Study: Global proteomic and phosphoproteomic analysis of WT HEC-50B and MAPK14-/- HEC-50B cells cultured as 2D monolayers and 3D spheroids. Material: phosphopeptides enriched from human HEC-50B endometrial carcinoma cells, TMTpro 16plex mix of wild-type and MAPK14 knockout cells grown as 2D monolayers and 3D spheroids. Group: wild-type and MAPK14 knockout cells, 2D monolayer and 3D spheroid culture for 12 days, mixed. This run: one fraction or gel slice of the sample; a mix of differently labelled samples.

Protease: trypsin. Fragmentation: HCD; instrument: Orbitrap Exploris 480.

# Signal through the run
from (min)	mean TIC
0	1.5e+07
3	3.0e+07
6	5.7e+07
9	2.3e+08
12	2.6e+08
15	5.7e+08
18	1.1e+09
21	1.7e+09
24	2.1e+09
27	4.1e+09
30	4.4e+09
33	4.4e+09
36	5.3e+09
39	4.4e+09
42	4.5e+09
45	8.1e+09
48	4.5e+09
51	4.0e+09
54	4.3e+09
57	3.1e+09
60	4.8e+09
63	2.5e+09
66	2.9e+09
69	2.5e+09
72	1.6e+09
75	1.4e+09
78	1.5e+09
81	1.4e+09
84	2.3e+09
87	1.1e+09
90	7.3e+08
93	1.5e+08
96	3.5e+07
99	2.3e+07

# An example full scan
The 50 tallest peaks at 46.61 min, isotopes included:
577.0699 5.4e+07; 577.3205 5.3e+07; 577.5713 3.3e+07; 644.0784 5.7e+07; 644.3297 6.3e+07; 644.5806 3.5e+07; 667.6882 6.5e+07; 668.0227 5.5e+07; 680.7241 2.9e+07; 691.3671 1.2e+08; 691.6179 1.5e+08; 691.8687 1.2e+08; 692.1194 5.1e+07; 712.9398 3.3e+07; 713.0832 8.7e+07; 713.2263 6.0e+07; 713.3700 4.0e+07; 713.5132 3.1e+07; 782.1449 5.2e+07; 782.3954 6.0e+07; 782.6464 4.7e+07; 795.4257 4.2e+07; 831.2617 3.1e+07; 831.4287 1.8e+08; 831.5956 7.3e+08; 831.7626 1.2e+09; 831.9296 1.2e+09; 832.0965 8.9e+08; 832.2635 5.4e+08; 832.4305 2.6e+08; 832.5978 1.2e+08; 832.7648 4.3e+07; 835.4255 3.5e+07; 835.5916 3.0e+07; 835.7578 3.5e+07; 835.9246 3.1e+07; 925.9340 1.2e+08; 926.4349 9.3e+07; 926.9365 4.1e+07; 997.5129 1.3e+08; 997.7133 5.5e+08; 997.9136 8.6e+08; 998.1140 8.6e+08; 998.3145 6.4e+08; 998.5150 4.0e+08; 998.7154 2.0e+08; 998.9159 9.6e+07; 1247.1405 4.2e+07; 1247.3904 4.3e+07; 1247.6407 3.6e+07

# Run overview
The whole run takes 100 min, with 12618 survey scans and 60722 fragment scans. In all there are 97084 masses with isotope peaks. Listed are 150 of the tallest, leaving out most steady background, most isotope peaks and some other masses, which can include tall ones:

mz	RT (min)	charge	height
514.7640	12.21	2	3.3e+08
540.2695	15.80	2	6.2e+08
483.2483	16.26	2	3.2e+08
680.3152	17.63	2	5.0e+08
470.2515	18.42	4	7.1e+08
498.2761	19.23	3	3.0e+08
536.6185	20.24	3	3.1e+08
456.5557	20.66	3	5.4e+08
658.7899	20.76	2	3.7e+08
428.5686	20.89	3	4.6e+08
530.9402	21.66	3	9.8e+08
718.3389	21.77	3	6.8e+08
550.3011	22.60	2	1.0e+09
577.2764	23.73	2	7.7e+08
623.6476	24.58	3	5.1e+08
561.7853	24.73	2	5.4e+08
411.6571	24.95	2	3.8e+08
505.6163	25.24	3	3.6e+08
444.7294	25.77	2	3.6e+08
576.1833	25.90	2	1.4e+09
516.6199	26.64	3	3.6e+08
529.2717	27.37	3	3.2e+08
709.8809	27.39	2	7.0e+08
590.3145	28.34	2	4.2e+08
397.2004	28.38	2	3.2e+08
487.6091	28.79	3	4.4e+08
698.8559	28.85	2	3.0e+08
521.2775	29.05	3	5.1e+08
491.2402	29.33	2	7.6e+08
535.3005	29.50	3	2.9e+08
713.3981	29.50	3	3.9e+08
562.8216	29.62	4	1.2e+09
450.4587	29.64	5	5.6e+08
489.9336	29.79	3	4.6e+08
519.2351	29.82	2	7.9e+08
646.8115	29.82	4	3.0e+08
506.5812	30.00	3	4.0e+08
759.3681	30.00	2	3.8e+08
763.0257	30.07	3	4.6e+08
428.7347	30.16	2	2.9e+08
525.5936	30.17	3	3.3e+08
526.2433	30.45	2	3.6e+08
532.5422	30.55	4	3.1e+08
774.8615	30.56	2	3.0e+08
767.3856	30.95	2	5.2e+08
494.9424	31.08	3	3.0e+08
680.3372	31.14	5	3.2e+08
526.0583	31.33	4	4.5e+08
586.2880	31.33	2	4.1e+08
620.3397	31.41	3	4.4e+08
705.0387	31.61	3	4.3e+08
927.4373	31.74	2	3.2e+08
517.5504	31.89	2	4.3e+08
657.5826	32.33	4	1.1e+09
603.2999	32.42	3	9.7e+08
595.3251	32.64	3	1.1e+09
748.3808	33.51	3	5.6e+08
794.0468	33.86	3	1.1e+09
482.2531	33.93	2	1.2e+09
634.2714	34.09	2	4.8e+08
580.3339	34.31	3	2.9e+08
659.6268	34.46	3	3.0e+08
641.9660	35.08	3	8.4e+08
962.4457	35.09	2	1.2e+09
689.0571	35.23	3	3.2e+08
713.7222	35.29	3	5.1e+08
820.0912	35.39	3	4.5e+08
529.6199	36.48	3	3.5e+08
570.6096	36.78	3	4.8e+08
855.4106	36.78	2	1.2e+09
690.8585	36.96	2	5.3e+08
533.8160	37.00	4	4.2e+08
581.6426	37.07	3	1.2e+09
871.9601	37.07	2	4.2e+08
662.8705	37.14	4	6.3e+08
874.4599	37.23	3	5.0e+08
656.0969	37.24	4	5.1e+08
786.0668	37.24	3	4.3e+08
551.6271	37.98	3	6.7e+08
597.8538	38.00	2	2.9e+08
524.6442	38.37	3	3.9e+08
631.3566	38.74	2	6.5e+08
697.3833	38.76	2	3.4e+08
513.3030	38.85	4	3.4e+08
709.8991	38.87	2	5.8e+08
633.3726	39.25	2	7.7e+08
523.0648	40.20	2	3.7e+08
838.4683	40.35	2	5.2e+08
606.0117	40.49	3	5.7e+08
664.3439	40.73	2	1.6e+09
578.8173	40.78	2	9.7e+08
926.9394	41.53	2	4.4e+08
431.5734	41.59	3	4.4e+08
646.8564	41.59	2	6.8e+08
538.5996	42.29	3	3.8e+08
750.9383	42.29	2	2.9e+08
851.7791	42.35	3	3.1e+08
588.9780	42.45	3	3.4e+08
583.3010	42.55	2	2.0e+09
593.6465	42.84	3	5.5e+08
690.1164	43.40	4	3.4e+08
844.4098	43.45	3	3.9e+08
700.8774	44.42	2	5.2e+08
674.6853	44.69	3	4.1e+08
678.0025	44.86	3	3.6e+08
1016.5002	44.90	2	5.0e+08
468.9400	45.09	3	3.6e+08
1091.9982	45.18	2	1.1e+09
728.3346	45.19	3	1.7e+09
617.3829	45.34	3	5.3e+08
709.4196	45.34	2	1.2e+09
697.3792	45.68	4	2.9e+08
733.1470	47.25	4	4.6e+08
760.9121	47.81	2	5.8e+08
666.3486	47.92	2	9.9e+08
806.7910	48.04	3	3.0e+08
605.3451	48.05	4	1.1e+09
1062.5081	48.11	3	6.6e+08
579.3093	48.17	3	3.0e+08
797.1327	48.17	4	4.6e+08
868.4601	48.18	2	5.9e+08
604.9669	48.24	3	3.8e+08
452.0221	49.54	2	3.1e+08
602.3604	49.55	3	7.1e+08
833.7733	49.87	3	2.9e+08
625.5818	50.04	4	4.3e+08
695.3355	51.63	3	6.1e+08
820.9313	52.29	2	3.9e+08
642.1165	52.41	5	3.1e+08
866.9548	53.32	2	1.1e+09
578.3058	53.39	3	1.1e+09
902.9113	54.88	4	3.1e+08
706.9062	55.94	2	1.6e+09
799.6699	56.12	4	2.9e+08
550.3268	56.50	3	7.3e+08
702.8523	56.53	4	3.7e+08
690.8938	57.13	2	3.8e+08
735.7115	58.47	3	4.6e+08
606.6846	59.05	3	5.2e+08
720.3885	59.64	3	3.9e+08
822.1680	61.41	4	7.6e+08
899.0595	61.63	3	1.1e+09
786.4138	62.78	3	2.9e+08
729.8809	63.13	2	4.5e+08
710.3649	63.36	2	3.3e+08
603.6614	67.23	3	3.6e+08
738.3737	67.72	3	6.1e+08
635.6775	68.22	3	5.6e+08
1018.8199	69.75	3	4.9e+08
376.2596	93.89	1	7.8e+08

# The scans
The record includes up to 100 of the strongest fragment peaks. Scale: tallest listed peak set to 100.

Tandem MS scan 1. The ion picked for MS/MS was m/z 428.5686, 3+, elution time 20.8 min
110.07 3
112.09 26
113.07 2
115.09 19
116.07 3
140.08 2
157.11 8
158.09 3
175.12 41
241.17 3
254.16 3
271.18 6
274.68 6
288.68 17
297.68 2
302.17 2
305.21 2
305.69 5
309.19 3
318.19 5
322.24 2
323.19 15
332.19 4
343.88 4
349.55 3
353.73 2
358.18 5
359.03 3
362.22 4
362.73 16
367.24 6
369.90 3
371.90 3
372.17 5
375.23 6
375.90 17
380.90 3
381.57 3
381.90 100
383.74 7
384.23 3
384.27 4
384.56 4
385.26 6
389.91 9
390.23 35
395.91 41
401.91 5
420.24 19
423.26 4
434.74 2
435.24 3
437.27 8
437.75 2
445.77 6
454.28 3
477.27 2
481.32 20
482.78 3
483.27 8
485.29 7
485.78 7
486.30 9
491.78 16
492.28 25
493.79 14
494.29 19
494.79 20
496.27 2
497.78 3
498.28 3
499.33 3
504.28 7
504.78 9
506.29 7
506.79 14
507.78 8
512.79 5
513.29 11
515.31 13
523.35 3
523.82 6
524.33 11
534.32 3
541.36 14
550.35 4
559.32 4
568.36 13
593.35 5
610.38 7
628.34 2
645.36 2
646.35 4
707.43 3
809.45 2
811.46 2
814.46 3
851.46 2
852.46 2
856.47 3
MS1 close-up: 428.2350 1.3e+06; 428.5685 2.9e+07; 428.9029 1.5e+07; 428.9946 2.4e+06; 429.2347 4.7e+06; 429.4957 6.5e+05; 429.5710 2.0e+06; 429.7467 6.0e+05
Rank 1: [+304.2071]-DRS[+79.9663]PLRR
How sure: fairly high
Peak labels:
  175.12 y1
  541.36 y4
  271.18 y4^2+
  420.24 b1
  288.68 b2^2+
  372.17 b3^2+
  157.11 y1-H2O
  158.09 y1-NH3
  523.35 y4-H2O
  524.33 y4-NH3
  610.38 y5-H3PO4
  305.69 y5-H3PO4^2+
  383.74 y6-H3PO4^2+
  559.32 b2-NH3
  645.36 b3-H3PO4
  323.19 b3-H3PO4^2+
  395.91 p-H3PO4^3+
  367.24 int PLR
  112.09 imm R-NH3
  305.21 intact tag

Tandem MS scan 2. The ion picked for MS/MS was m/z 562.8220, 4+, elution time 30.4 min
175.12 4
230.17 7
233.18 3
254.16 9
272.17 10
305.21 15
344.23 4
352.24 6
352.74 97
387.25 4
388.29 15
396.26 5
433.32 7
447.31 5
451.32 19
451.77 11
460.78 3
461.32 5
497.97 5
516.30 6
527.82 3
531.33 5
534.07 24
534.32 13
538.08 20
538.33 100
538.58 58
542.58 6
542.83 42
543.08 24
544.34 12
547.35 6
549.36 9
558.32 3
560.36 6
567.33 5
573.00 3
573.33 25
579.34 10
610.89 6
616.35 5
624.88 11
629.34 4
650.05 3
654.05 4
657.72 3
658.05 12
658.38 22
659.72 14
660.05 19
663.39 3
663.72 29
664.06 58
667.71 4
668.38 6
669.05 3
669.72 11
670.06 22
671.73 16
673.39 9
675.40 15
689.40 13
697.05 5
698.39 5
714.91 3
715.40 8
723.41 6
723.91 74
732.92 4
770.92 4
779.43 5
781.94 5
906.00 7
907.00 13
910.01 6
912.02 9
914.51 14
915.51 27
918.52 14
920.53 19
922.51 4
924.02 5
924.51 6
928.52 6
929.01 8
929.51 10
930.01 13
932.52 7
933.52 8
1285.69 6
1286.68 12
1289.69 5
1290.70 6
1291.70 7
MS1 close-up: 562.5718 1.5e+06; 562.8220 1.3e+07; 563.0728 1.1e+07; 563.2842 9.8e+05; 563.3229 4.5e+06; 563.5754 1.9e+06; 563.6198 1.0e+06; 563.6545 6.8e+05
Rank 1: [+304.2071]-RK[+304.2071]PEEES[+79.9663]PRK[+304.2071]
How sure: high
Peak labels:
  451.32 y1
  352.74 y3^2+
  461.32 b1
  447.31 b2^2+
  560.36 b4^2+
  624.88 b5^2+
  689.40 b6^2+
  344.23 y3-NH3^2+
  387.25 y4-H3PO4^2+
  451.77 y5-H3PO4^2+
  516.30 y6-H3PO4^2+
  629.34 y8-H3PO4^2+
  723.91 b7-H3PO4^2+
  433.32 a1
  538.33 p-H3PO4^4+
  558.32 p-H2O^4+
  305.21 intact tag
  538.58 p-H3PO4^4+ isotope

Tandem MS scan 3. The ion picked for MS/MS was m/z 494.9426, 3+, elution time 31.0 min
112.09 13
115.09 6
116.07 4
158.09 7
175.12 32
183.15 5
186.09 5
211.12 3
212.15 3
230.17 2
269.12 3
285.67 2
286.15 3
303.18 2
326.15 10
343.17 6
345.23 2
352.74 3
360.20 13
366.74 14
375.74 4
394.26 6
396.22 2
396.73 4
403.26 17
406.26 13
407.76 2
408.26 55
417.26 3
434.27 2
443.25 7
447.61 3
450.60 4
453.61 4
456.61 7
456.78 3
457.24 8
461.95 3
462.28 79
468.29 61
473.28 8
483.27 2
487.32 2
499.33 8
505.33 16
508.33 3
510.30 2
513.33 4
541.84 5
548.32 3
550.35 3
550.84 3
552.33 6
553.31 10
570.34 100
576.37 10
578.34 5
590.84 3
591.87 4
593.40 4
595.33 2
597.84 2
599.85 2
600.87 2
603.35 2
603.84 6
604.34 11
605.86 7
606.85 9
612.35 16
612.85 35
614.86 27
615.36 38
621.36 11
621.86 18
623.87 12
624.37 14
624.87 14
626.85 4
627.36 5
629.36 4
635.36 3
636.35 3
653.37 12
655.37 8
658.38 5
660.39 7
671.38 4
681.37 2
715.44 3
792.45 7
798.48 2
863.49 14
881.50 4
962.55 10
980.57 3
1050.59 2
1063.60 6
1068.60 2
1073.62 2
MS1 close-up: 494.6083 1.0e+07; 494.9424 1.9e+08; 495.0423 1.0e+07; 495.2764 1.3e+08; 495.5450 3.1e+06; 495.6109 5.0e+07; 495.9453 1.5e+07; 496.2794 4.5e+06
Rank 1: [+304.2071]-TVART[+79.9663]PLGQR
How sure: high
Peak labels:
  175.12 y1
  303.18 y2
  360.20 y3
  473.28 y4
  570.34 y5
  285.67 y5^2+
  406.26 b1
  505.33 b2
  576.37 b3
  366.74 b4^2+
  457.24 b5^2+
  158.09 y1-NH3
  286.15 y2-NH3
  343.17 y3-NH3
  553.31 y5-NH3
  653.37 y6-H3PO4
  487.32 b2-H2O
  715.44 b4-NH3
  408.26 b5-H3PO4^2+
  456.78 b6-H3PO4^2+
  513.33 b7-H3PO4^2+
  541.84 b8-H3PO4^2+
  462.28 p-H3PO4^3+
  186.09 int GQ
  396.22 int PLGQ
  112.09 imm R-NH3

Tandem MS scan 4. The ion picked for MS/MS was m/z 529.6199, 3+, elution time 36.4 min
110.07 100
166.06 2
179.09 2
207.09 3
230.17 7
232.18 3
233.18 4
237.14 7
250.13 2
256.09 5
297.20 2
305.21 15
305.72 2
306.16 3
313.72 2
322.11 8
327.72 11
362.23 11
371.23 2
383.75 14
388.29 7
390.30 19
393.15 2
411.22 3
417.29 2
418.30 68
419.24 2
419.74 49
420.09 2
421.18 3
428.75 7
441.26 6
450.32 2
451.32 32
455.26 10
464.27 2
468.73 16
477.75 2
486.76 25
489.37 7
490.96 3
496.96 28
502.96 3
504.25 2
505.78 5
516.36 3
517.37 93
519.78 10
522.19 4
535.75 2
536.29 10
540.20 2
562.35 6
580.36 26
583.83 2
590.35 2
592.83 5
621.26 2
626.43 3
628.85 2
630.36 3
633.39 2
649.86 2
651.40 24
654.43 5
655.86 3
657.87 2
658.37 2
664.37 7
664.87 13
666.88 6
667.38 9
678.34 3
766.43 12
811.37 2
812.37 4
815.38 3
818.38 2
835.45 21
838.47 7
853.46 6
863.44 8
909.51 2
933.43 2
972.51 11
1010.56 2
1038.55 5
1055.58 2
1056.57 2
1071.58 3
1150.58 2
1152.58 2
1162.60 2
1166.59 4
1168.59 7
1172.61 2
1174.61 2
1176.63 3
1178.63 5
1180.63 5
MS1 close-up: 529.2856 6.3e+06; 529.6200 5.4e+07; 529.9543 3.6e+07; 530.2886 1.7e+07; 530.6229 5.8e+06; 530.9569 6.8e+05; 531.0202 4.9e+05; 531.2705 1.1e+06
Rank 1: [+304.2071]-IVHS[+79.9663]DAEK[+304.2071]
How sure: high
Peak labels:
  451.32 y1
  580.36 y2
  651.40 y3
  766.43 y4
  933.43 y5
  535.75 y6^2+
  418.30 b1
  517.37 b2
  654.43 b3
  327.72 b3^2+
  411.22 b4^2+
  468.73 b5^2+
  504.25 b6^2+
  562.35 y2-H2O
  633.39 y3-H2O
  835.45 y5-H3PO4
  972.51 y6-H3PO4
  486.76 y6-H3PO4^2+
  1071.58 y7-H3PO4
  536.29 y7-H3PO4^2+
  362.23 b4-H3PO4^2+
  838.47 b5-H3PO4
  419.74 b5-H3PO4^2+
  909.51 b6-H3PO4
  455.26 b6-H3PO4^2+
  1038.55 b7-H3PO4
  519.78 b7-H3PO4^2+
  390.30 a1
  489.37 a2
  626.43 a3
  496.96 p-H3PO4^3+
  237.14 int VH
  420.09 int HS[+79.9663]D
  110.07 imm H
  305.21 intact tag

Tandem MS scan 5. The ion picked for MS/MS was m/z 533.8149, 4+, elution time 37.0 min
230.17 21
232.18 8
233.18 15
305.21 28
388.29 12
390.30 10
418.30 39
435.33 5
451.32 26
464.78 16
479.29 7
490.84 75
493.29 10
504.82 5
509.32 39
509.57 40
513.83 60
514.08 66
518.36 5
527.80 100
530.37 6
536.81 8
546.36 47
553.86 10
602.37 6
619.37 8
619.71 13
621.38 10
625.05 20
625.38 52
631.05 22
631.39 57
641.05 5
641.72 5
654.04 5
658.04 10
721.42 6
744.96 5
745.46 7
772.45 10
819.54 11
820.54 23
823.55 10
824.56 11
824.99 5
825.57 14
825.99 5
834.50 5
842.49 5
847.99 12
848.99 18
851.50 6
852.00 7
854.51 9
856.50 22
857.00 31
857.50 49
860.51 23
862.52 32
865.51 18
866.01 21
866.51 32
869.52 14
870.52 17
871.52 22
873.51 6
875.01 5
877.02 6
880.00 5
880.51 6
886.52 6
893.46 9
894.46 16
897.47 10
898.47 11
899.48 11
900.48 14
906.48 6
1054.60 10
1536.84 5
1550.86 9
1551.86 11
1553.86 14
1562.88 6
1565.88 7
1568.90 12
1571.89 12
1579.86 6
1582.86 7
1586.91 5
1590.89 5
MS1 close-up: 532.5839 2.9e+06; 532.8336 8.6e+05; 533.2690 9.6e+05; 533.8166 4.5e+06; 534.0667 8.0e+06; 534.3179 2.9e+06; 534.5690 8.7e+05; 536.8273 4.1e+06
Rank 1: [+304.2071]-LQPERGS[+79.9663]PK[+304.2071]K[+304.2071]
How sure: high
Peak labels:
  451.32 y1
  490.84 y3^2+
  418.30 b1
  546.36 b2
  772.45 b4
  464.78 b5^2+
  493.29 b6^2+
  553.86 y5-H3PO4^2+
  744.96 y8-H3PO4^2+
  1054.60 b7-H3PO4
  527.80 b7-H3PO4^2+
  390.30 a1
  518.36 a2
  509.32 p-H3PO4^4+
  305.21 intact tag
  509.57 p-H3PO4^4+ isotope
  745.46 y8-H3PO4^2+ isotope

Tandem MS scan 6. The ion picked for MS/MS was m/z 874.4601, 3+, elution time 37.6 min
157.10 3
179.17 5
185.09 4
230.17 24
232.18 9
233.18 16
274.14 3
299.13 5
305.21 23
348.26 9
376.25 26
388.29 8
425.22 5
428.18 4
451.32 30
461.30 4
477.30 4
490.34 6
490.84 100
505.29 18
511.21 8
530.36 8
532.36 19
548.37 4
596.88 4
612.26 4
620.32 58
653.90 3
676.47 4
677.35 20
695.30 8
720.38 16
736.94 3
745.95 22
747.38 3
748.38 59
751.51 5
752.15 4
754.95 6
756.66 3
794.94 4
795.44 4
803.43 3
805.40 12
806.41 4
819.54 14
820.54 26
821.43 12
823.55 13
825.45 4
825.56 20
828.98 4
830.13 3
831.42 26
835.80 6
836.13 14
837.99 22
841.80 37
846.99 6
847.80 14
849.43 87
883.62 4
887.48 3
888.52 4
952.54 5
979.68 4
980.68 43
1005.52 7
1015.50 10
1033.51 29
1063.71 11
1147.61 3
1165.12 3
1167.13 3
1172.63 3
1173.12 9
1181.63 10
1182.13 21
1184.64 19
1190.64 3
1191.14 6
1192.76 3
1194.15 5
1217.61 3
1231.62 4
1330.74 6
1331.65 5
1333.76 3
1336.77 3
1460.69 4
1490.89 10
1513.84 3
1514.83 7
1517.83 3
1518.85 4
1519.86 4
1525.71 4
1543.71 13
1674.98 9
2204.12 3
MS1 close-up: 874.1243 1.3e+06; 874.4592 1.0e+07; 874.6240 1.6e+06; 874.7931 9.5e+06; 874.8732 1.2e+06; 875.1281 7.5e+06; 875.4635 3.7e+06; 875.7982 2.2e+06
Rank 1: [+304.2071]-AEDGATPSPSNET[+79.9663]PK[+304.2071]K[+304.2071]
How sure: high
Peak labels:
  451.32 y1
  883.62 y2
  980.68 y3
  490.84 y3^2+
  794.94 y8^2+
  376.25 b1
  505.29 b2
  620.32 b3
  677.35 b4
  748.38 b5
  849.43 b6
  1033.51 b8
  1217.61 b10
  1331.65 b11
  1460.69 b12
  1063.71 y4-H3PO4
  532.36 y4-H3PO4^2+
  1192.76 y5-H3PO4
  596.88 y5-H3PO4^2+
  653.90 y6-H3PO4^2+
  1490.89 y8-H3PO4
  745.95 y8-H3PO4^2+
  1674.98 y10-H3PO4
  837.99 y10-H3PO4^2+
  888.52 y11-H3PO4^2+
  952.54 y13-H3PO4^2+
  831.42 b6-H2O
  1015.50 b8-H2O
  1543.71 b13-H3PO4
  348.26 a1
  477.30 a2
  720.38 a5
  821.43 a6
  1005.52 a8
  841.80 p-H3PO4^3+
  157.10 int PS-CO
  185.09 int PS
  299.13 int PSN
  428.18 int PSNE
  530.36 int PK[+304.2071]
  612.26 int PSPSNE
  305.21 intact tag
  795.44 y8^2+ isotope

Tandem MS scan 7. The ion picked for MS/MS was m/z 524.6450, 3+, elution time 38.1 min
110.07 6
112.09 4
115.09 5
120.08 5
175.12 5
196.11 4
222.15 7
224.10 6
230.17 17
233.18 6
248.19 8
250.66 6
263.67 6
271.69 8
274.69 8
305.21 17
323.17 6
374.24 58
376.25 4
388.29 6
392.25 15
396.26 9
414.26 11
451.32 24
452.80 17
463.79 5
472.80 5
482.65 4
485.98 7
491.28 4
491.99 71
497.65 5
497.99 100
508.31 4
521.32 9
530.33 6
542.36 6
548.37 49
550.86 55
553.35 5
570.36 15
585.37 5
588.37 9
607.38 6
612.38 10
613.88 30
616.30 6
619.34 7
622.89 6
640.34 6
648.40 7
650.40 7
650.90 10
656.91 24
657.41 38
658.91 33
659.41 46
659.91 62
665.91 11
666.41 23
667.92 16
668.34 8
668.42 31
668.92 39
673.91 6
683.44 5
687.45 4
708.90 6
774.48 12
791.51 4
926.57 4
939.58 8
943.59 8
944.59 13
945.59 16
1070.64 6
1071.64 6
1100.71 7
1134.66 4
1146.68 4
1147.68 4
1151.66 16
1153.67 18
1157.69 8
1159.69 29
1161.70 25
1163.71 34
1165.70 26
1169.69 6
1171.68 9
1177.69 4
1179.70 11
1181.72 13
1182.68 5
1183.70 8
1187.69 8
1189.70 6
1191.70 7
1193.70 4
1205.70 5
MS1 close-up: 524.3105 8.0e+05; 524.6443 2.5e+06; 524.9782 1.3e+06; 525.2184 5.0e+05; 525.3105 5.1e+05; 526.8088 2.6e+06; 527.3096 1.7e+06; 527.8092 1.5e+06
Rank 1: [+304.2071]-S[+79.9663]PVK[+304.2071]TVPR
How sure: fairly high
Peak labels:
  175.12 y1
  452.80 y5^2+
  1100.71 y7
  550.86 y7^2+
  668.34 b3
  570.36 b3-H3PO4
  640.34 a3
  491.99 p-H3PO4^3+
  112.09 imm R-NH3
  305.21 intact tag

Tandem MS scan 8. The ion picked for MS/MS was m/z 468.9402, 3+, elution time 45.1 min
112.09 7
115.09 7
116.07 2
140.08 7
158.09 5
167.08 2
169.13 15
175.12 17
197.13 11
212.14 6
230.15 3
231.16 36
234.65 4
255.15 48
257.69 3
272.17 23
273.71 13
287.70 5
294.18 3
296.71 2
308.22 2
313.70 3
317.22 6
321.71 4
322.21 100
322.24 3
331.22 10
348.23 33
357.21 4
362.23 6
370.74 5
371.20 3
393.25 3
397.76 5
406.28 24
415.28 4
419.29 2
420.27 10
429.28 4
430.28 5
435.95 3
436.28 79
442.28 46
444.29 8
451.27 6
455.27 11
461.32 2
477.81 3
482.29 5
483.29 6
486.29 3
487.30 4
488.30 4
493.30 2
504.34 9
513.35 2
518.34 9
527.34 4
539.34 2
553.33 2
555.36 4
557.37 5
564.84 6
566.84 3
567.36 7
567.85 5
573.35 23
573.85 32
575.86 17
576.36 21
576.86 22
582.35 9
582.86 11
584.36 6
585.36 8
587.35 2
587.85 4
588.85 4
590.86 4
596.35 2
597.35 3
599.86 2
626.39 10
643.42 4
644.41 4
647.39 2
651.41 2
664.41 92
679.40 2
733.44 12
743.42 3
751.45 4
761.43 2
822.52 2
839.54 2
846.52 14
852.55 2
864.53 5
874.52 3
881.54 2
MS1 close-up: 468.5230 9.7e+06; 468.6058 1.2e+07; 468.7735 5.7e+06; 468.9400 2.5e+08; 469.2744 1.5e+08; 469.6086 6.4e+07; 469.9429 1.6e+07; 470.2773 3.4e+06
Rank 1: [+304.2071]-RLS[+79.9663]PVPVPR
How sure: high
Peak labels:
  175.12 y1
  272.17 y2
  234.65 y4^2+
  567.36 y5
  664.41 y6
  461.32 b1
  231.16 b1^2+
  287.70 b2^2+
  371.20 b3^2+
  158.09 y1-NH3
  255.15 y2-NH3
  451.27 y4-NH3
  647.39 y6-NH3
  733.44 y7-H3PO4
  846.52 y8-H3PO4
  557.37 b2-NH3
  643.42 b3-H3PO4
  322.21 b3-H3PO4^2+
  370.74 b4-H3PO4^2+
  839.54 b5-H3PO4
  420.27 b5-H3PO4^2+
  518.34 b7-H3PO4^2+
  436.28 p-H3PO4^3+
  169.13 int PV-CO
  197.13 int PV
  294.18 int PVP
  393.25 int PVPV
  112.09 imm R-NH3

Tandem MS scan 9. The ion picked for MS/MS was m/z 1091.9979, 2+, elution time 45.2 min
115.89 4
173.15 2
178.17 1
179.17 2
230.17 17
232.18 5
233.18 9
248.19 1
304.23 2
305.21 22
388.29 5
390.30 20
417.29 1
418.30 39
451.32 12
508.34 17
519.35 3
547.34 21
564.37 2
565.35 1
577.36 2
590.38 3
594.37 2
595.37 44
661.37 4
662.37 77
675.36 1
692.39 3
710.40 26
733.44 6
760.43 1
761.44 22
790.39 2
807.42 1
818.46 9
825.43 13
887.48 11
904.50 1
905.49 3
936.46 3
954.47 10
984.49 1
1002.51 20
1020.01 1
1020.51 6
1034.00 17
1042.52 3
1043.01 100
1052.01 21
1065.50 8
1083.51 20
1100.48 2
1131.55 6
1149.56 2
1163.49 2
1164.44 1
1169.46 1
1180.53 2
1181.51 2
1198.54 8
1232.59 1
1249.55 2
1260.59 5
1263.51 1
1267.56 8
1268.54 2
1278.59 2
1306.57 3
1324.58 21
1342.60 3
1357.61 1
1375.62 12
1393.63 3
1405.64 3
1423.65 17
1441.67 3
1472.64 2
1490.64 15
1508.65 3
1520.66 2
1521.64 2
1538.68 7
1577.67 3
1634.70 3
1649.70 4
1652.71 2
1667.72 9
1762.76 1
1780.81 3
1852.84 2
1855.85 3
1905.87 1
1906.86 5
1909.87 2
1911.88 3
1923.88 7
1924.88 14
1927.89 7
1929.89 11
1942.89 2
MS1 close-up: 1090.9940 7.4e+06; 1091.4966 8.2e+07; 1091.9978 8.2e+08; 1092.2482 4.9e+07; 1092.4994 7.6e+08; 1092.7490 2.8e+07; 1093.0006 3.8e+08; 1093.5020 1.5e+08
Rank 1: [+304.2071]-IEDVGS[+79.9663]DEEDDSGK[+304.2071]
How sure: high
Peak labels:
  451.32 y1
  508.34 y2
  595.37 y3
  710.40 y4
  825.43 y5
  954.47 y6
  1083.51 y7
  1198.54 y8
  1521.64 y11
  418.30 b1
  547.34 b2
  662.37 b3
  761.44 b4
  818.46 b5
  1100.48 b7
  577.36 y3-H2O
  692.39 y4-H2O
  807.42 y5-H2O
  936.46 y6-H2O
  1065.50 y7-H2O
  1180.53 y8-H2O
  1181.51 y8-NH3
  1267.56 y9-H3PO4
  1324.58 y10-H3PO4
  1423.65 y11-H3PO4
  1538.68 y12-H3PO4
  1667.72 y13-H3PO4
  887.48 b6-H3PO4
  1002.51 b7-H3PO4
  1131.55 b8-H3PO4
  1260.59 b9-H3PO4
  1375.62 b10-H3PO4
  1490.64 b11-H3PO4
  1577.67 b12-H3PO4
  1634.70 b13-H3PO4
  390.30 a1
  519.35 a2
  733.44 a4
  1043.01 p-H3PO4^2+
  305.21 intact tag

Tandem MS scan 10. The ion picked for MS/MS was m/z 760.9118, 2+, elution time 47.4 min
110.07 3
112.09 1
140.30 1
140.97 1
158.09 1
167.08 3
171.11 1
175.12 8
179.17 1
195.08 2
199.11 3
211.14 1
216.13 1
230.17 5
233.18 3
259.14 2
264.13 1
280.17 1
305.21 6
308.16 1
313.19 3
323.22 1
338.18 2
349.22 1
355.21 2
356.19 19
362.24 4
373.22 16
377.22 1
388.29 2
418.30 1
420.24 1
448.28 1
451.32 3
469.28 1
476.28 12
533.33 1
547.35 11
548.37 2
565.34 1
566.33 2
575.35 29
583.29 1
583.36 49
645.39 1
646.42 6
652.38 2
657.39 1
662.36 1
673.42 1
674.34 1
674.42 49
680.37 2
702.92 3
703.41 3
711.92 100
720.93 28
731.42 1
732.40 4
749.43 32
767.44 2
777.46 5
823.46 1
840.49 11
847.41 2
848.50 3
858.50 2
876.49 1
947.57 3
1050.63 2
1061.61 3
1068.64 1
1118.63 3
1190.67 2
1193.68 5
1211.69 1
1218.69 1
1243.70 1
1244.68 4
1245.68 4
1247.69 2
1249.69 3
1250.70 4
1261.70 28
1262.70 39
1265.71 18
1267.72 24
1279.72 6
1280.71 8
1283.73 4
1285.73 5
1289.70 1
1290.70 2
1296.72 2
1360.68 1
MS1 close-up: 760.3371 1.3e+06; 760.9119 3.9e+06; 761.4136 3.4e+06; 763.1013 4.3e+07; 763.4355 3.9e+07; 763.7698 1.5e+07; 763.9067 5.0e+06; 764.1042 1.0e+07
Rank 1: [+304.2071]-GNVVPS[+79.9663]PLPTR
How sure: high
Peak labels:
  175.12 y1
  373.22 y3
  583.36 y5
  847.41 y7
  362.24 b1
  476.28 b2
  575.35 b3
  674.42 b4
  158.09 y1-NH3
  259.14 y2-NH3
  355.21 y3-H2O
  356.19 y3-NH3
  469.28 y4-NH3
  565.34 y5-H2O
  566.33 y5-NH3
  652.38 y6-H3PO4
  749.43 y7-H3PO4
  848.50 y8-H3PO4
  947.57 y9-H3PO4
  1061.61 y10-H3PO4
  657.39 b4-NH3
  840.49 b6-H3PO4
  1050.63 b8-H3PO4
  448.28 a2
  547.35 a3
  646.42 a4
  711.92 p-H3PO4^2+
  171.11 int PT-CO
  199.11 int PT
  211.14 int PL
  313.19 int NVV
  112.09 imm R-NH3
  305.21 intact tag

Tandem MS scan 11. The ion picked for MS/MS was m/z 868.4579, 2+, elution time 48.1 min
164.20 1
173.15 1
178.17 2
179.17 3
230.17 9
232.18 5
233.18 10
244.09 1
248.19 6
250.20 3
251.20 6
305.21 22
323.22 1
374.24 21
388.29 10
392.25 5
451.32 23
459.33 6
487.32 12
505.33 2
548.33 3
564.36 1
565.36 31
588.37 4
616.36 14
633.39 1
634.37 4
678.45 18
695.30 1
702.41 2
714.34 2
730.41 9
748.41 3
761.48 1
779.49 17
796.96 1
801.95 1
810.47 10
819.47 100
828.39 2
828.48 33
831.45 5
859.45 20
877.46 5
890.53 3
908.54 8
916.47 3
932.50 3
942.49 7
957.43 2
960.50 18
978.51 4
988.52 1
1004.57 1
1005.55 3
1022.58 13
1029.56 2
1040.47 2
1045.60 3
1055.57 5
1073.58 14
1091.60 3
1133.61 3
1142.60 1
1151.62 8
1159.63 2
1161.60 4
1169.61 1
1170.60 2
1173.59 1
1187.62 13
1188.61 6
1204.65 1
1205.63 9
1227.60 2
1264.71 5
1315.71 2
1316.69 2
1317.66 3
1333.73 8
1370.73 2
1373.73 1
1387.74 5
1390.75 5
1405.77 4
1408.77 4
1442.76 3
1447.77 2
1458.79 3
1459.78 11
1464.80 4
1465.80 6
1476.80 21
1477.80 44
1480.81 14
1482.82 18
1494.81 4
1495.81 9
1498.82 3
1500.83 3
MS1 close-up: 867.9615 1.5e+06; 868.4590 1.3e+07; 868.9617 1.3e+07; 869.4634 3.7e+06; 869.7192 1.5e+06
Rank 1: [+304.2071]-S[+79.9663]LENETLNK[+304.2071]
How sure: high
Peak labels:
  451.32 y1
  565.36 y2
  678.45 y3
  779.49 y4
  908.54 y5
  1022.58 y6
  1151.62 y7
  1264.71 y8
  714.34 b3
  828.39 b4
  957.43 b5
  548.33 y2-NH3
  761.48 y4-H2O
  890.53 y5-H2O
  1004.57 y6-H2O
  1005.55 y6-NH3
  1133.61 y7-H2O
  487.32 b2-H3PO4
  616.36 b3-H3PO4
  730.41 b4-H3PO4
  960.50 b6-H3PO4
  1040.47 b6-H2O
  1073.58 b7-H3PO4
  1187.62 b8-H3PO4
  819.47 p-H3PO4^2+
  859.45 p-H2O^2+
  244.09 int EN
  305.21 intact tag

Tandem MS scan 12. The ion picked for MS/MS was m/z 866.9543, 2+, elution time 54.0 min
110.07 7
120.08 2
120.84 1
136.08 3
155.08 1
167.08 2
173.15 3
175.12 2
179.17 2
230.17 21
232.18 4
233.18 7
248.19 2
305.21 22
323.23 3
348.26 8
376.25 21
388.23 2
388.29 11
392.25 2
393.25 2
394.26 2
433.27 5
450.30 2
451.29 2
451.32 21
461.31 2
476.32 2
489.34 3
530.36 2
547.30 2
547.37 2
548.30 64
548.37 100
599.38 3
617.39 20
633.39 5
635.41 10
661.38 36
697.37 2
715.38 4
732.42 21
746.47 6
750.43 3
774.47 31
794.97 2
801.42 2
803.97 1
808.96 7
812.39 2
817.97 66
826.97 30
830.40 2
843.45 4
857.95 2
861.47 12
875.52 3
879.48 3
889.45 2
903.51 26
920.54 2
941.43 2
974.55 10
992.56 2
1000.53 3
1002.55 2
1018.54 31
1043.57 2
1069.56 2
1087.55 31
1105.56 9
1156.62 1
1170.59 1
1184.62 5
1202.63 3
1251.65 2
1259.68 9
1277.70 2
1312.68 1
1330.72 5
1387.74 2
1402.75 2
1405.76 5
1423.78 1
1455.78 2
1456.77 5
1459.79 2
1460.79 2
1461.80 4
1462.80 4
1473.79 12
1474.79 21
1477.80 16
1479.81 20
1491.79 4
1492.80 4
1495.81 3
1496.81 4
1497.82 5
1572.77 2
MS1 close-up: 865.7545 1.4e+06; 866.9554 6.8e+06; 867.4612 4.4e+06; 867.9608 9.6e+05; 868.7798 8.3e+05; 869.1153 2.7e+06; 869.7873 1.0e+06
Rank 1: [+304.2071]-AGDLLEDS[+79.9663]PK[+304.2071]
How sure: high
Peak labels:
  451.32 y1
  548.37 y2
  715.38 y3
  830.40 y4
  376.25 b1
  433.27 b2
  548.30 b3
  661.38 b4
  774.47 b5
  903.51 b6
  1018.54 b7
  530.36 y2-H2O
  617.39 y3-H3PO4
  697.37 y3-H2O
  732.42 y4-H3PO4
  812.39 y4-H2O
  861.47 y5-H3PO4
  941.43 y5-H2O
  974.55 y6-H3PO4
  1259.68 y9-H3PO4
  1000.53 b7-H2O
  1184.62 b9-H3PO4
  348.26 a1
  633.39 a4
  746.47 a5
  875.52 a6
  817.97 p-H3PO4^2+
  857.95 p-H2O^2+
  305.21 intact tag

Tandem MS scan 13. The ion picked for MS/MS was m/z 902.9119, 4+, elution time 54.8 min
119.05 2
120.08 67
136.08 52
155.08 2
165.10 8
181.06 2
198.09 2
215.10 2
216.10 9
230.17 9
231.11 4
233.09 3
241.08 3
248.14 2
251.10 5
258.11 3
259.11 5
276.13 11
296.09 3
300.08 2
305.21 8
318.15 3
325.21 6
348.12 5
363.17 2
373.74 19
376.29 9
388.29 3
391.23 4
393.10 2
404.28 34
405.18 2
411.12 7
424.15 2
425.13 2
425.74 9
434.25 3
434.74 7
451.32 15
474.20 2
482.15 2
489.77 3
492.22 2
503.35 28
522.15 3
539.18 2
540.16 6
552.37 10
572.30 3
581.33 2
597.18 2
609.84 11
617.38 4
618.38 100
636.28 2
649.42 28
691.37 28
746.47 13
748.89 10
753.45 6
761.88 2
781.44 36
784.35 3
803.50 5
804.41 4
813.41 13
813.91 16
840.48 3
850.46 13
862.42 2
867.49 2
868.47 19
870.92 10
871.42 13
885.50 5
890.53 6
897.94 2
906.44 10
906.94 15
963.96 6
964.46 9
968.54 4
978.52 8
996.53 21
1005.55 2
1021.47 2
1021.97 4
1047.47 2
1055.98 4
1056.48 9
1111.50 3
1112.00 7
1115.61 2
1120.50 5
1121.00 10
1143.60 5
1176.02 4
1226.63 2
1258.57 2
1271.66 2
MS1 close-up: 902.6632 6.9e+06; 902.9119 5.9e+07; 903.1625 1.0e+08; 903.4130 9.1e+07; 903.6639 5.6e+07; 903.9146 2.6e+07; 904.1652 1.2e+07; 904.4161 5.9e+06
Rank 1: [+304.2071]-VVDYSQFQES[+79.9663]DDADEDYGRDSGPPTK[+304.2071]
How sure: high
Peak labels:
  451.32 y1
  552.37 y2
  649.42 y3
  325.21 y3^2+
  746.47 y4
  373.74 y4^2+
  803.50 y5
  890.53 y6
  1005.55 y7
  581.33 y8^2+
  609.84 y9^2+
  691.37 y10^2+
  748.89 y11^2+
  813.41 y12^2+
  870.92 y13^2+
  906.44 y14^2+
  963.96 y15^2+
  1021.47 y16^2+
  404.28 b1
  503.35 b2
  618.38 b3
  781.44 b4
  868.47 b5
  996.53 b6
  1143.60 b7
  1271.66 b8
  804.41 y12-H2O^2+
  1055.98 y17-H3PO4^2+
  1120.50 y18-H3PO4^2+
  850.46 b5-H2O
  978.52 b6-H2O
  376.29 a1
  753.45 a4
  840.48 a5
  968.54 a6
  1115.61 a7
  155.08 int GP
  198.09 int SQ-H2O
  215.10 int VD
  216.10 int SQ
  233.09 int YS-H2O
  248.14 int QF-CO
  251.10 int YS
  258.11 int QE
  276.13 int QF
  363.17 int SQF
  405.18 int FQE
  492.22 int DYGR
  120.08 imm F
  136.08 imm Y
  305.21 intact tag
  813.91 y12^2+ isotope
  871.42 y13^2+ isotope
  906.94 y14^2+ isotope
  964.46 y15^2+ isotope
  1021.97 y16^2+ isotope
  1056.48 y17-H3PO4^2+ isotope
  1121.00 y18-H3PO4^2+ isotope

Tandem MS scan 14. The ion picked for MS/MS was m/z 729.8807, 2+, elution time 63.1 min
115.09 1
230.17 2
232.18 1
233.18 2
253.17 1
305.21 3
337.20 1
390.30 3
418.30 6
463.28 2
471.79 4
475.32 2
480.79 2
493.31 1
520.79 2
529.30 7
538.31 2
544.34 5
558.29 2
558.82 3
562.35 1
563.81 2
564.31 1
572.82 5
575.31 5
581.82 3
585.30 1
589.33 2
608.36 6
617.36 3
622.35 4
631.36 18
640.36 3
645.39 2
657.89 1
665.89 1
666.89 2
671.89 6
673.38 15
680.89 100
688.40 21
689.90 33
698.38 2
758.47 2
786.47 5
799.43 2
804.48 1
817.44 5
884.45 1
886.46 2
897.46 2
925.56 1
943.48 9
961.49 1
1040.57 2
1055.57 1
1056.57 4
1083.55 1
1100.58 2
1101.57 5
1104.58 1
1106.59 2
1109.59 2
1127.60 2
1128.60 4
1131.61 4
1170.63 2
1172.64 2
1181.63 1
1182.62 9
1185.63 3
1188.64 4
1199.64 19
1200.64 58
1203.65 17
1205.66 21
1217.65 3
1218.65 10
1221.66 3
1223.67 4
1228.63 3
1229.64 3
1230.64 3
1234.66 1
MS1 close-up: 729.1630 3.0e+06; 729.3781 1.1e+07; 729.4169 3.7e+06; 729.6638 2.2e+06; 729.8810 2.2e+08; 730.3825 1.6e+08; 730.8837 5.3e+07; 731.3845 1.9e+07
Rank 1: [+304.2071]-LGS[+79.9663]EIRDSVV
How sure: high
Peak labels:
  575.31 y5
  688.40 y6
  817.44 y7
  418.30 b1
  475.32 b2
  884.45 b5
  558.29 y5-NH3
  799.43 y7-H2O
  886.46 y8-H3PO4
  943.48 y9-H3PO4
  544.34 b3-H3PO4
  673.38 b4-H3PO4
  786.47 b5-H3PO4
  471.79 b6-H3PO4^2+
  529.30 b7-H3PO4^2+
  572.82 b8-H3PO4^2+
  622.35 b9-H3PO4^2+
  390.30 a1
  680.89 p-H3PO4^2+
  305.21 intact tag

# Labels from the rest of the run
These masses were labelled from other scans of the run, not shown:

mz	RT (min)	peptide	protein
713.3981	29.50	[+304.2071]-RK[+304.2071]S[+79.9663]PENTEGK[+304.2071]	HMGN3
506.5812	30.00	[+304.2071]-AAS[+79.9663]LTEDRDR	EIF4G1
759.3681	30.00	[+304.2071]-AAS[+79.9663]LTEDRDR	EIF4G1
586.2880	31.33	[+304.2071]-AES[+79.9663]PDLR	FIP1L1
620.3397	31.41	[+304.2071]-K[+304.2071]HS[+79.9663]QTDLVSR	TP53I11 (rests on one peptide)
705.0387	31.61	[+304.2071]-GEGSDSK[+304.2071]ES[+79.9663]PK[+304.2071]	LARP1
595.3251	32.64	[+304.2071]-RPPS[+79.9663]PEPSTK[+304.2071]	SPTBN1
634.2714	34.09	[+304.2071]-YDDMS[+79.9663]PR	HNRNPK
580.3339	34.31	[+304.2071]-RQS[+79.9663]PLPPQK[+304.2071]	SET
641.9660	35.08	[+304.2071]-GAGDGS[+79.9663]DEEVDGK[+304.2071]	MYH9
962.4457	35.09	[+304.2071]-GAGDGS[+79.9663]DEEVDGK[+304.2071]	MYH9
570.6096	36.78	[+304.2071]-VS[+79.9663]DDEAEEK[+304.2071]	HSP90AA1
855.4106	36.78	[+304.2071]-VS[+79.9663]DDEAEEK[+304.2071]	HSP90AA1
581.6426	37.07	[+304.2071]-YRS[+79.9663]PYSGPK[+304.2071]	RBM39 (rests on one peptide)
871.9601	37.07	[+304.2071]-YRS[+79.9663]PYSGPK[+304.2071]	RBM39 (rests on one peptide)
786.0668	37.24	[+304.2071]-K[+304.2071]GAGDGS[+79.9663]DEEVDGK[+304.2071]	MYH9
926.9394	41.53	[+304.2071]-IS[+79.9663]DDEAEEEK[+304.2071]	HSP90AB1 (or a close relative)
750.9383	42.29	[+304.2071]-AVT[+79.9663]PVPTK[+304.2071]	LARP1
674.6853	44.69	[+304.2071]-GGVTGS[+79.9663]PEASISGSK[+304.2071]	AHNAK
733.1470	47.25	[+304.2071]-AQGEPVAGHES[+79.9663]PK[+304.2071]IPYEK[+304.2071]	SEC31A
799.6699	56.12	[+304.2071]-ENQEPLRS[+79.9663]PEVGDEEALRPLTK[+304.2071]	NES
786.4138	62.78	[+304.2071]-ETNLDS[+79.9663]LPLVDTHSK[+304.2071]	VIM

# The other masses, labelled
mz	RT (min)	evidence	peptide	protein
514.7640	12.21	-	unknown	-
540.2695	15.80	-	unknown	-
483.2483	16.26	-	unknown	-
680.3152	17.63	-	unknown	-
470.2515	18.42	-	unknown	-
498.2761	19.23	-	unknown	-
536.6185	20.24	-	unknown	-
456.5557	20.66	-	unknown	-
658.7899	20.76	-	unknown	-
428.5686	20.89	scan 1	[+304.2071]-DRS[+79.9663]PLRR	RBM14 (or a close relative)
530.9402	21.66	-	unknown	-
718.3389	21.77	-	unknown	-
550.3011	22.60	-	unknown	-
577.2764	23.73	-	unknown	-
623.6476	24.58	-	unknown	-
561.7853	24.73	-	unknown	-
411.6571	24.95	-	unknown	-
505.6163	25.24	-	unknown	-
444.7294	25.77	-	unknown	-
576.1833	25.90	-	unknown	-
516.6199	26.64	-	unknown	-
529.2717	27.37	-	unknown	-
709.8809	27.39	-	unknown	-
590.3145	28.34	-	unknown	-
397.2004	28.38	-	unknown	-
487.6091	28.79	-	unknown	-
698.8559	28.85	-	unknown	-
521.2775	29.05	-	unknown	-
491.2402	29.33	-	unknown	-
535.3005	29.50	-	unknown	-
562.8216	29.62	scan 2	[+304.2071]-RK[+304.2071]PEEES[+79.9663]PRK[+304.2071]	NASP
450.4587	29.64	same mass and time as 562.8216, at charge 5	[+304.2071]-RK[+304.2071]PEEES[+79.9663]PRK[+304.2071]	NASP
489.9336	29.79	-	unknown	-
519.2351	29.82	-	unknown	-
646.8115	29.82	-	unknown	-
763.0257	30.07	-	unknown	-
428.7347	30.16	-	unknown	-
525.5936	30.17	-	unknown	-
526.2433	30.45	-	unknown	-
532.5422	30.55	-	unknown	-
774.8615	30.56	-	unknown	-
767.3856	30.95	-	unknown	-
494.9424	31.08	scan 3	[+304.2071]-TVART[+79.9663]PLGQR	SRRM2
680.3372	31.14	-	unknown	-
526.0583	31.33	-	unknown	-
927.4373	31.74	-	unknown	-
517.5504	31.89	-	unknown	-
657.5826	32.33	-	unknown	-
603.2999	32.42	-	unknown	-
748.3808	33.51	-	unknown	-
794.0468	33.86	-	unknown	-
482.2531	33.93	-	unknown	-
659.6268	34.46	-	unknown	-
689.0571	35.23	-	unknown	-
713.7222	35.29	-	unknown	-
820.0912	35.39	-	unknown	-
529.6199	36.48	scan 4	[+304.2071]-IVHS[+79.9663]DAEK[+304.2071]	PNN
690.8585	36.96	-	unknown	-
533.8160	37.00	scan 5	[+304.2071]-LQPERGS[+79.9663]PK[+304.2071]K[+304.2071]	ACIN1
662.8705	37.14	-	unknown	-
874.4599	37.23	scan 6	[+304.2071]-AEDGATPSPSNET[+79.9663]PK[+304.2071]K[+304.2071]	MARCKS
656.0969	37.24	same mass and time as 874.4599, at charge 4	[+304.2071]-AEDGATPSPSNET[+79.9663]PK[+304.2071]K[+304.2071]	MARCKS
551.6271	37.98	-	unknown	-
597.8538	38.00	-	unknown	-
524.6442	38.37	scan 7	[+304.2071]-S[+79.9663]PVK[+304.2071]TVPR	TASOR2
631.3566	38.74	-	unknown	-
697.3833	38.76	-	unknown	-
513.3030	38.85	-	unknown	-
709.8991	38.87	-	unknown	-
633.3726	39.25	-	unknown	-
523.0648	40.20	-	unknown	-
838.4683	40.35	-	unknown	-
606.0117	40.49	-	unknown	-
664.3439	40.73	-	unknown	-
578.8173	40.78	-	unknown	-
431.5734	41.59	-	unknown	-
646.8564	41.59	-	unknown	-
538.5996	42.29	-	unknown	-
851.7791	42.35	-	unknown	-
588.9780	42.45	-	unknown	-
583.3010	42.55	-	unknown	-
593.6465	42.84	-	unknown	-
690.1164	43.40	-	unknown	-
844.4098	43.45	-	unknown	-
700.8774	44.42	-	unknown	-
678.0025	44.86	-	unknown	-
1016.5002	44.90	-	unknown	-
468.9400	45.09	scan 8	[+304.2071]-RLS[+79.9663]PVPVPR	RALY
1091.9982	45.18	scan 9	[+304.2071]-IEDVGS[+79.9663]DEEDDSGK[+304.2071]	HSP90AB1 (or a close relative)
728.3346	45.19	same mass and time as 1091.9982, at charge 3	[+304.2071]-IEDVGS[+79.9663]DEEDDSGK[+304.2071]	HSP90AB1 (or a close relative)
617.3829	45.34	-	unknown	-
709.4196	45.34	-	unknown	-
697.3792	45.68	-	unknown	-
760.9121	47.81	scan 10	[+304.2071]-GNVVPS[+79.9663]PLPTR	CARHSP1
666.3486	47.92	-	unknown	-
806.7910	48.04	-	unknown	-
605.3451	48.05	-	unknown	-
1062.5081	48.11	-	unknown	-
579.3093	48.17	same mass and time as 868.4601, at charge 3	[+304.2071]-S[+79.9663]LENETLNK[+304.2071]	EIF4B
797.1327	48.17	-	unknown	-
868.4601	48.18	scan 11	[+304.2071]-S[+79.9663]LENETLNK[+304.2071]	EIF4B
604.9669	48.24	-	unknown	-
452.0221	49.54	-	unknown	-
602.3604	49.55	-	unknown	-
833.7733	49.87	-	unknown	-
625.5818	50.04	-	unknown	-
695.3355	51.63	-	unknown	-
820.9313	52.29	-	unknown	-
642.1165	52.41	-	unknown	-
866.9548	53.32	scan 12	[+304.2071]-AGDLLEDS[+79.9663]PK[+304.2071]	HDGF
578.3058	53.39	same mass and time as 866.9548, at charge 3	[+304.2071]-AGDLLEDS[+79.9663]PK[+304.2071]	HDGF
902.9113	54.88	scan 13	[+304.2071]-VVDYSQFQES[+79.9663]DDADEDYGRDSGPPTK[+304.2071]	NUCKS1
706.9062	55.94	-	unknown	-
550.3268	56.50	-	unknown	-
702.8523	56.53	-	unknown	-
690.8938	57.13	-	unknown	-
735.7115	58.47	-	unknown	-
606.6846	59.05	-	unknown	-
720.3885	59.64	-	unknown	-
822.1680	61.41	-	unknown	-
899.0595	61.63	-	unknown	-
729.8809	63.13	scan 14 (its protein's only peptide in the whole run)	[+304.2071]-LGS[+79.9663]EIRDSVV	SEMA4B (rests on one peptide)
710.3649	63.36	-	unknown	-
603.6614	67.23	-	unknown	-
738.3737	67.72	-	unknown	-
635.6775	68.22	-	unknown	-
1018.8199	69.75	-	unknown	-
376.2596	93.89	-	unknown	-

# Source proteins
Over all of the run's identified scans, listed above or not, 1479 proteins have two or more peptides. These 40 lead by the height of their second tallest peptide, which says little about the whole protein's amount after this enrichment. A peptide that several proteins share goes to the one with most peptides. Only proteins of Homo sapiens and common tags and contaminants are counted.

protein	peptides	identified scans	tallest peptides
Heat shock protein HSP 90-beta (HSP90AB1, P08238)	20	75	1.1e+09 4.4e+08 9.1e+07
Myosin-9 (MYH9, P35579)	11	16	1.2e+09 4.3e+08 3.4e+07
Nuclear ubiquitous casein and cyclin-dependent kinase substrate 1 (NUCKS1, Q9H1E3)	25	48	4.3e+08 3.6e+08 3.1e+08
La-related protein 1 (LARP1, Q6PKG0)	13	17	4.3e+08 2.9e+08 1.5e+08
Vimentin (VIM, P08670)	7	12	7.1e+08 2.9e+08 2.0e+07
Serine/arginine repetitive matrix protein 2 (SRRM2, Q9UQ35)	95	126	3.0e+08 2.7e+08 1.2e+08
Serine/arginine repetitive matrix protein 1 (SRRM1, Q8IYB3)	40	49	2.4e+08 2.1e+08 1.8e+08
Peptidyl-prolyl cis-trans isomerase G (PPIG, Q13427)	12	14	2.0e+08 1.8e+08 2.7e+07
Bcl-2-associated transcription factor 1 (BCLAF1, Q9NYF8)	28	37	1.9e+08 1.7e+08 1.1e+08
Nucleolin (NCL, P19338)	14	18	2.2e+08 1.5e+08 4.2e+07
Hepatoma-derived growth factor (HDGF, P51858)	8	16	1.1e+09 1.4e+08 3.4e+07
Ribosome-binding protein 1 (RRBP1, Q9P2E9)	9	9	2.8e+08 1.4e+08 4.2e+07
Eukaryotic translation initiation factor 3 subunit C-like protein (EIF3CL, B5ME19) (or a close relative)	8	12	1.5e+08 1.3e+08 8.5e+06
LIM domain and actin-binding protein 1 (LIMA1, Q9UHB6)	8	9	2.3e+08 1.3e+08 7.5e+06
Prelamin-A/C (LMNA, P02545)	11	15	1.3e+08 1.1e+08 4.5e+06
Neuroblast differentiation-associated protein AHNAK (AHNAK, Q09666)	32	40	4.1e+08 1.0e+08 8.0e+07
Pre-mRNA 3'-end-processing factor FIP1 (FIP1L1, Q6UN15)	7	7	4.1e+08 9.9e+07 2.3e+07
Serine/threonine-protein kinase PRP4 homolog (PRP4K, Q13523)	11	13	1.1e+08 9.1e+07 2.0e+07
Myristoylated alanine-rich C-kinase substrate (MARCKS, P29966)	10	22	5.0e+08 8.7e+07 2.6e+07
Apoptotic chromatin condensation inducer in the nucleus (ACIN1, Q9UKV3)	21	22	4.2e+08 8.6e+07 6.0e+07
14-3-3 protein zeta/delta (YWHAZ, P63104)	6	18	1.2e+08 8.6e+07 2.4e+06
Nuclear autoantigenic sperm protein (NASP, P49321)	6	7	1.2e+09 8.3e+07 4.9e+06
RNA-binding protein 15 (RBM15, Q96T37)	12	14	8.7e+07 7.8e+07 3.1e+07
Thyroid hormone receptor-associated protein 3 (THRAP3, Q9Y2W1)	19	28	1.1e+08 7.3e+07 5.0e+07
Protein PRRC2A (PRRC2A, P48634)	7	7	2.0e+08 7.3e+07 4.4e+05
Pinin (PNN, Q9H307)	6	6	3.5e+08 7.2e+07 1.5e+07
Protein PRRC2C (PRRC2C, Q9Y520)	10	12	1.8e+08 7.1e+07 5.1e+07
Synapse-associated protein 1 (SYAP1, Q96A49)	3	5	1.5e+08 6.9e+07 5.7e+06
Remodeling and spacing factor 1 (RSF1, Q96T23)	10	12	2.0e+08 6.7e+07 4.4e+07
Tight junction protein ZO-3 (TJP3, O95049)	7	8	1.2e+08 6.5e+07 1.2e+07
Isoform 2 of Protein SET (SET, Q01105-2)	2	3	1.5e+08 6.5e+07
Supervillin (SVIL, O95425)	12	14	6.6e+07 5.8e+07 2.4e+07
Protein disulfide-isomerase A6 (PDIA6, Q15084)	3	5	1.4e+08 5.7e+07 1.4e+07
182 kDa tankyrase-1-binding protein (TNKS1BP1, Q9C0C2)	27	34	1.5e+08 5.5e+07 2.8e+07
Filamin-A (FLNA, P21333)	18	30	5.9e+07 5.5e+07 3.2e+07
Serrate RNA effector molecule homolog (SRRT, Q9BXP5)	4	5	5.8e+07 5.5e+07 1.9e+07
Zinc finger CCCH domain-containing protein 13 (ZC3H13, Q5T200)	27	30	1.4e+08 5.2e+07 1.9e+07
Pleckstrin homology-like domain family B member 1 (PHLDB1, Q86UU1)	12	16	9.0e+07 5.1e+07 2.7e+07
Nuclear receptor corepressor 2 (NCOR2, Q9Y618)	14	16	5.8e+07 5.0e+07 1.6e+07
STE20/SPS1-related proline-alanine-rich protein kinase (STK39, Q9UEW8)	5	8	1.8e+08 5.0e+07 5.4e+06